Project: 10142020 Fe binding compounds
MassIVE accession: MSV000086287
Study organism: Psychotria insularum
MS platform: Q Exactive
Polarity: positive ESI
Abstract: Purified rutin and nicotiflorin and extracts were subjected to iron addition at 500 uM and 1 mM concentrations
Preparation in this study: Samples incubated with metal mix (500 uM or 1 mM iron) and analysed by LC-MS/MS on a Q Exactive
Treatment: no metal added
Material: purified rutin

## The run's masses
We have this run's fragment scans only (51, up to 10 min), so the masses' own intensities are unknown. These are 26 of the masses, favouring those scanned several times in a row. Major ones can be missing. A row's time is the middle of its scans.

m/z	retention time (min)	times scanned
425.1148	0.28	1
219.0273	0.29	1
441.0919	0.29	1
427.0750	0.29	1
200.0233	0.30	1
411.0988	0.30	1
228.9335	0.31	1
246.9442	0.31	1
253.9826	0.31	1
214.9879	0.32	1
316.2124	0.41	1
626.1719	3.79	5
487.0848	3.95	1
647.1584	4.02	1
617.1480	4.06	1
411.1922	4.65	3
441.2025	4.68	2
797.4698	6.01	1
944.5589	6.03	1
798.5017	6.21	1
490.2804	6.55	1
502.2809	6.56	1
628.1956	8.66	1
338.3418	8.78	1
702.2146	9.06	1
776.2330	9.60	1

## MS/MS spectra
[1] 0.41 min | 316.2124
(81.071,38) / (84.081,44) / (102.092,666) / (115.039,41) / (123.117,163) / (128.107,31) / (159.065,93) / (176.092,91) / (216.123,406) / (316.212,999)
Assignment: [M+H]+ of C16H29NO5; a weak lead is COC(=O)CCC(=O)OCCN1C(C)(C)CC(O)CC1(C)C or something close to it. Likely class: Fatty Acyls.
Annotated peaks:
  81.071 C6H9+
  84.081 C5H10N+
  102.092 C5H12NO+
  115.039 C5H7O3+
  123.117 C9H15+
  128.107 C7H14NO+
  159.065 C7H11O4+
  176.092 C7H14NO4+
  216.123 C10H18NO4+
  316.212 C16H30NO5+ (precursor)
Chance of each structure for C16H29NO5 [M+H]+:
  COC(=O)CCC(=O)OCCN1C(C)(C)CC(O)CC1(C)C (0.37)
  C=C(CC(=O)OC)OOCCN1C(C)(C)CC(O)CC1(C)C (0.07)
  COC(=O)CCC(=O)OCCN1C(C)(C)CCC(O)C1(C)C (0.05)
  other (0.51)

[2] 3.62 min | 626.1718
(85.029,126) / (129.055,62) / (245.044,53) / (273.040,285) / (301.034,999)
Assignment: Ion C27H32NO16+, likely [M+NH4]+ of C27H28O16; structure open.
Annotated peaks:
  85.029 C4H5O2+
  129.055 C6H9O3+
  273.040 C14H9O6+
  301.034 C15H9O7+

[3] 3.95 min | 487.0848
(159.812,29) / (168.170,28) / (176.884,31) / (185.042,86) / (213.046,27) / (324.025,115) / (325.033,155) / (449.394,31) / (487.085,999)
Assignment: [M+Na]+ of C21H20O12; a weak lead is Hyperoside, O=c1c(OC2OC(CO)C(O)C(O)C2O)c(-c2ccc(O)c(O)c2)oc2cc(O)cc(O)c12 or something close to it. Likely class: Flavonoids.
Annotated peaks:
  185.042 C6H10NaO5+
  324.025 C15H9NaO7+•
  325.033 C15H10NaO7+
  487.085 C21H20NaO12+ (precursor)

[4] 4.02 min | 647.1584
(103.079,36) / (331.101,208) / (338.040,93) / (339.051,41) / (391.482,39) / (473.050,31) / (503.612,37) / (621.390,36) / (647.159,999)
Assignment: [M+Na]+ of C28H32O16; probably isorhamnetin-3-O-rutinoside, COc1cc(-c2oc3cc(O)cc(O)c3c(=O)c2OC2OC(COC3OC(C)C(O)C(O)C3O)C(O)C(O)C2O)ccc1O or a near isomer. Likely class: Flavonoids.
Annotated peaks:
  331.101 C12H20NaO9+
  338.040 C16H11NaO7+•
  647.159 C28H32NaO16+ (precursor)
Chance of each structure for C28H32O16 [M+Na]+:
  isorhamnetin-3-O-rutinoside, COc1cc(-c2oc3cc(O)cc(O)c3c(=O)c2OC2OC(COC3OC(C)C(O)C(O)C3O)C(O)C(O)C2O)ccc1O (0.12)
  Isorhamnetin 3-O-neohesperidoside, COc1cc(-c2oc3cc(O)cc(O)c3c(=O)c2OC2OC(CO)C(O)C(O)C2OC2OC(C)C(O)C(O)C2O)ccc1O (0.11)
  COc1cc(-c2oc3cc(O)cc(O)c3c(=O)c2OCC2OC(OC3OC(C)C(O)C(O)C3O)C(O)C(O)C2O)ccc1O (0.06)
  COc1cc(-c2oc3cc(O)cc(O)c3c(=O)c2OC2OC(CO)C(OC3OC(C)C(O)C(O)C3O)C(O)C2O)ccc1O (0.04)
  7-O-Methylrutin, COc1cc(O)c2c(=O)c(OC3OC(COC4OC(C)C(O)C(O)C4O)C(O)C(O)C3O)c(-c3ccc(O)c(O)c3)oc2c1 (0.03)
  other (0.64)

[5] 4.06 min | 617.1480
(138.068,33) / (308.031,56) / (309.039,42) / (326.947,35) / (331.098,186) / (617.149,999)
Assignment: [M+Na]+ of C27H30O15; probably kaempferol-3-O-rutinoside, CC1OC(OCC2OC(Oc3c(-c4ccc(O)cc4)oc4cc(O)cc(O)c4c3=O)C(O)C(O)C2O)C(O)C(O)C1O or a near isomer. Likely class: Flavonoids.
Annotated peaks:
  138.068 C8H10O2+•
  308.031 C15H9NaO6+•
  309.039 C15H10NaO6+
  331.098 C21H15O4+
  617.149 C27H30NaO15+ (precursor)
Chance of each structure for C27H30O15 [M+Na]+:
  kaempferol-3-O-rutinoside, CC1OC(OCC2OC(Oc3c(-c4ccc(O)cc4)oc4cc(O)cc(O)c4c3=O)C(O)C(O)C2O)C(O)C(O)C1O (0.34)
  Kaempferol-7-O-neohesperidoside, CC1OC(OC2C(Oc3c(-c4ccc(O)cc4)oc4cc(O)cc(O)c4c3=O)OC(CO)C(O)C2O)C(O)C(O)C1O (0.12)
  Datiscetin-3-O-rutinoside, CC1OC(OCC2OC(Oc3c(-c4ccccc4O)oc4cc(O)cc(O)c4c3=O)C(O)C(O)C2O)C(O)C(O)C1O (0.10)
  kaempfenol-3-rham(4)-gluc, CC1OC(OC2C(CO)OC(Oc3c(-c4ccc(O)cc4)oc4cc(O)cc(O)c4c3=O)C(O)C2O)C(O)C(O)C1O (0.07)
  other (0.37)

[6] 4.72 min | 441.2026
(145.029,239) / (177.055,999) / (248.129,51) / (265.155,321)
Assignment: [M+H]+ of C24H28N2O6. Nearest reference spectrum Diferuloyl putrescine, C(=O)(C=Cc1ccc(O)c(OC)c1)NCCCCNC(=O)C=Cc1ccc(O)c(OC)c1; the fit is partial, so an isomer is as likely. Class: Benzenoids / Phenols.
Annotated peaks:
  145.029 C9H5O2+
  177.055 C10H9O3+
  248.129 C14H18NO3+
  265.155 C14H21N2O3+

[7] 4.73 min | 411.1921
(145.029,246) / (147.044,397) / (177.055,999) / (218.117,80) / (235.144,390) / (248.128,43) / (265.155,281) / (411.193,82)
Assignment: Likely COc1cc(C=CC(=O)NCCCCNC(=O)C=Cc2ccc(O)cc2)ccc1O (C23H26N2O5, [M+H]+). Likely class: Cinnamic acids and derivatives.
Annotated peaks:
  145.029 C9H5O2+
  147.044 C9H7O2+ coumaroyl acylium
  177.055 C10H9O3+ feruloyl acylium
  218.117 C13H16NO2+ (piece *CCCCNC(=O)C=Cc1ccc(O)cc1)
  235.144 C13H19N2O2+ (piece *NCCCCNC(=O)C=Cc1ccc(O)cc1)
  248.128 C14H18NO3+ (piece *CCCCNC(=O)C=Cc1ccc(O)c(OC)c1)
  265.155 C14H21N2O3+
  411.193 C23H27N2O5+ (precursor)
Chance of each structure for C23H26N2O5 [M+H]+:
  COc1cc(C=CC(=O)NCCCCNC(=O)C=Cc2ccc(O)cc2)ccc1O (0.73)
  Coumaroyl feruloylputrescine, COc1cc(C=CC(=O)N(CCCCN)C(=O)C=Cc2ccc(O)cc2)ccc1O (0.04)
  other (0.23)

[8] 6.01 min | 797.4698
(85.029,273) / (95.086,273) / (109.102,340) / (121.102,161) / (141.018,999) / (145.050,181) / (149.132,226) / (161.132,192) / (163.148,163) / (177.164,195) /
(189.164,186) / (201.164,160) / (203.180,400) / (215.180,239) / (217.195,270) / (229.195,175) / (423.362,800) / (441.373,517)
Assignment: [M+H]+ of C42H68O14; a weak lead is Soyasaponin III, CC1(C)CC(O)C2(C)CCC3(C)C(=CCC4C5(C)CCC(OC6OC(C(=O)O)C(O)C(O)C6OC6OC(CO)C(O)C(O)C6O)C(C)(CO)C5CCC43C)C2C1 or something close to it.
Annotated peaks:
  85.029 C4H5O2+
  95.086 C7H11+
  109.102 C8H13+
  121.102 C9H13+
  141.018 C6H5O4+
  145.050 C6H9O4+
  149.132 C11H17+
  161.132 C12H17+
  163.148 C12H19+
  177.164 C13H21+
  189.164 C14H21+
  201.164 C15H21+
  203.180 C15H23+
  215.180 C16H23+
  217.195 C16H25+
  229.195 C17H25+
  423.362 C30H47O+
  441.373 C30H49O2+
Chance of each structure for C42H68O14 [M+H]+:
  Soyasaponin III, CC1(C)CC(O)C2(C)CCC3(C)C(=CCC4C5(C)CCC(OC6OC(C(=O)O)C(O)C(O)C6OC6OC(CO)C(O)C(O)C6O)C(C)(CO)C5CCC43C)C2C1 (0.29)
  other (0.71)

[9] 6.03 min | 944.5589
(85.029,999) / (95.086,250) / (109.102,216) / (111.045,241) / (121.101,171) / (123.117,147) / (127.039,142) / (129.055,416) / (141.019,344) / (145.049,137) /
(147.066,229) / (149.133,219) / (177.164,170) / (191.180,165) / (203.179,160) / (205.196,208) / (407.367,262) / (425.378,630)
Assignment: Level 3: C48H78O17 | [M+NH4]+ | CC1OC(OC2C(OC3C(OC4CCC5(C)C(CCC6(C)C5CC=C5C7CC(C)(C)CC(O)C7(C)CCC56C)C4(C)C)OC(C(=O)O)C(O)C3O)OC(CO)C(O)C2O)C(O)C(O)C1O or isomer. (Prenol lipids).
Annotated peaks:
  85.029 C4H5O2+
  95.086 C7H11+
  109.102 C8H13+
  111.045 C6H7O2+
  121.101 C9H13+
  123.117 C9H15+
  129.055 C6H9O3+
  141.019 C6H5O4+
  145.049 C6H9O4+
  147.066 C6H11O4+
  149.133 C11H17+
  177.164 C13H21+
  191.180 C14H23+
  203.179 C15H23+
  205.196 C15H25+
  407.367 C30H47+
  425.378 C30H49O+

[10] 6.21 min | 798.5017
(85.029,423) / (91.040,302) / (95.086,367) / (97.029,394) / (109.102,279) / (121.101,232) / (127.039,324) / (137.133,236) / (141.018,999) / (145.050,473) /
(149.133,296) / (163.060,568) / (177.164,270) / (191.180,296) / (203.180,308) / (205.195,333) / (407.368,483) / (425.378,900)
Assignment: Ion C42H72NO13+, likely [M+NH4]+ of C42H68O13; structure open. Likely class: Prenol lipids.
Annotated peaks:
  85.029 C4H5O2+
  91.040 C3H7O3+
  95.086 C7H11+
  97.029 C5H5O2+
  109.102 C8H13+
  121.101 C9H13+
  127.039 C6H7O3+
  137.133 C10H17+
  141.018 C6H5O4+
  145.050 C6H9O4+
  149.133 C11H17+
  163.060 C6H11O5+
  177.164 C13H21+
  191.180 C14H23+
  203.180 C15H23+
  205.195 C15H25+
  407.368 C30H47+
  425.378 C30H49O+
Chance of each structure for C42H68O13 [M+NH4]+:
  Azukisaponin I, CC1(C)CC(O)C2(C)CCC3(C)C(=CCC4C5(C)CCC(OC6OC(C(=O)O)C(O)C(O)C6OC6OC(CO)C(O)C(O)C6O)C(C)(C)C5CCC43C)C2C1 (0.20)
  CC1(C)CCC2(C)C(O)CC3(C)C(=CCC4C5(C)CCC(OC6OC(C(=O)O)C(O)C(O)C6OC6OC(CO)C(O)C(O)C6O)C(C)(C)C5CCC43C)C2C1 (0.05)
  CC1(C)CCC2(CO)CCC3(C)C(=CCC4C5(C)CCC(OC6OC(C(=O)O)C(O)C(OC7OC(CO)C(O)C(O)C7O)C6O)C(C)(C)C5CCC43C)C2C1 (in silico) (0.03)
  other (0.72)

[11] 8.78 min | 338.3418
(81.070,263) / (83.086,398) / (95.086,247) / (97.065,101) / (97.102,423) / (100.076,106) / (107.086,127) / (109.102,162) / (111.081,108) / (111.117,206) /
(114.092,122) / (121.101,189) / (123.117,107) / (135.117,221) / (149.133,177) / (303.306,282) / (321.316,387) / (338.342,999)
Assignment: Tentatively the lipid FA 22:1 amide (C22H43NO, [M+H]+).
Annotated peaks:
  81.070 C6H9+
  83.086 C6H11+
  95.086 C7H11+
  97.065 C6H9O+
  97.102 C7H13+
  100.076 C5H10NO+
  107.086 C8H11+
  109.102 C8H13+
  111.081 C7H11O+
  111.117 C8H15+
  114.092 C6H12NO+
  121.101 C9H13+
  123.117 C9H15+
  135.117 C10H15+
  149.133 C11H17+
  303.306 C22H39+ (H2O + NH3 lost)
  321.316 C22H41O+ (NH3 lost)
  338.342 C22H44NO+ (precursor)

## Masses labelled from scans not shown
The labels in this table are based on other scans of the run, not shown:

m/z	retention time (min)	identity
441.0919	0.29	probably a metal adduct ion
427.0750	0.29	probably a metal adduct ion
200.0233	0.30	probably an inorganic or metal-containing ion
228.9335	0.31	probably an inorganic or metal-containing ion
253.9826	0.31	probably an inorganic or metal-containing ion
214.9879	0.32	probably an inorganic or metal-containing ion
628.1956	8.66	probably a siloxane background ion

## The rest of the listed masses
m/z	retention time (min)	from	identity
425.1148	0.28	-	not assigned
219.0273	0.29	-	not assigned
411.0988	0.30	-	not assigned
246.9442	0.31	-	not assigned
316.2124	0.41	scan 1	tentatively COC(=O)CCC(=O)OCCN1C(C)(C)CC(O)CC1(C)C or an isomer, C16H29NO5 [M+H]+, usually a lab contaminant
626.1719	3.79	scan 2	probably C27H28O16 [M+NH4]+
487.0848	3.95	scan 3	tentatively Hyperoside or an isomer, C21H20O12 [M+Na]+
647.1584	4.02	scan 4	likely isorhamnetin-3-O-rutinoside or an isomer, C28H32O16 [M+Na]+
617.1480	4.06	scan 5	likely kaempferol-3-O-rutinoside or an isomer, C27H30O15 [M+Na]+
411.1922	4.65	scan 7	likely COc1cc(C=CC(=O)NCCCCNC(=O)C=Cc2ccc(O)cc2)ccc1O, C23H26N2O5 [M+H]+
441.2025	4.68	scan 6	tentatively Diferuloyl putrescine or an isomer, C24H28N2O6 [M+H]+
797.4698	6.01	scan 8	tentatively Soyasaponin III or an isomer, C42H68O14 [M+H]+
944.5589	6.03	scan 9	tentatively CC1OC(OC2C(OC3C(OC4CCC5(C)C(CCC6(C)C5CC=C5C7CC(C)(C)CC(O)C7(C)CCC56C)C4(C)C)OC(C(=O)O)C(O)C3O)OC(CO)C(O)C2O)C(O)C(O)C1O or an isomer, C48H78O17 [M+NH4]+
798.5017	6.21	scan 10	probably C42H68O13 [M+NH4]+
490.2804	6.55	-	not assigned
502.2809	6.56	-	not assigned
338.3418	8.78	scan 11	tentatively FA 22:1 amide, C22H43NO [M+H]+, usually a lab contaminant
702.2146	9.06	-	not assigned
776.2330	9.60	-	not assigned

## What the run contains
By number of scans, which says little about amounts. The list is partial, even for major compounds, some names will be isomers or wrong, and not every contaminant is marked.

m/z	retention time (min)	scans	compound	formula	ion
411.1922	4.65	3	likely COc1cc(C=CC(=O)NCCCCNC(=O)C=Cc2ccc(O)cc2)ccc1O	C23H26N2O5	[M+H]+
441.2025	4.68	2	tentatively Diferuloyl putrescine or an isomer	C24H28N2O6	[M+H]+
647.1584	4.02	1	likely isorhamnetin-3-O-rutinoside or an isomer	C28H32O16	[M+Na]+
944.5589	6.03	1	tentatively CC1OC(OC2C(OC3C(OC4CCC5(C)C(CCC6(C)C5CC=C5C7CC(C)(C)CC(O)C7(C)CCC56C)C4(C)C)OC(C(=O)O)C(O)C3O)OC(CO)C(O)C2O)C(O)C(O)C1O or an isomer	C48H78O17	[M+NH4]+
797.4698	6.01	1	tentatively Soyasaponin III or an isomer	C42H68O14	[M+H]+
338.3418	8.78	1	tentatively FA 22:1 amide, usually a lab contaminant	C22H43NO	[M+H]+
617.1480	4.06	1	likely kaempferol-3-O-rutinoside or an isomer	C27H30O15	[M+Na]+
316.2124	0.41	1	tentatively COC(=O)CCC(=O)OCCN1C(C)(C)CC(O)CC1(C)C or an isomer, usually a lab contaminant	C16H29NO5	[M+H]+
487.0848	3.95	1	tentatively Hyperoside or an isomer	C21H20O12	[M+Na]+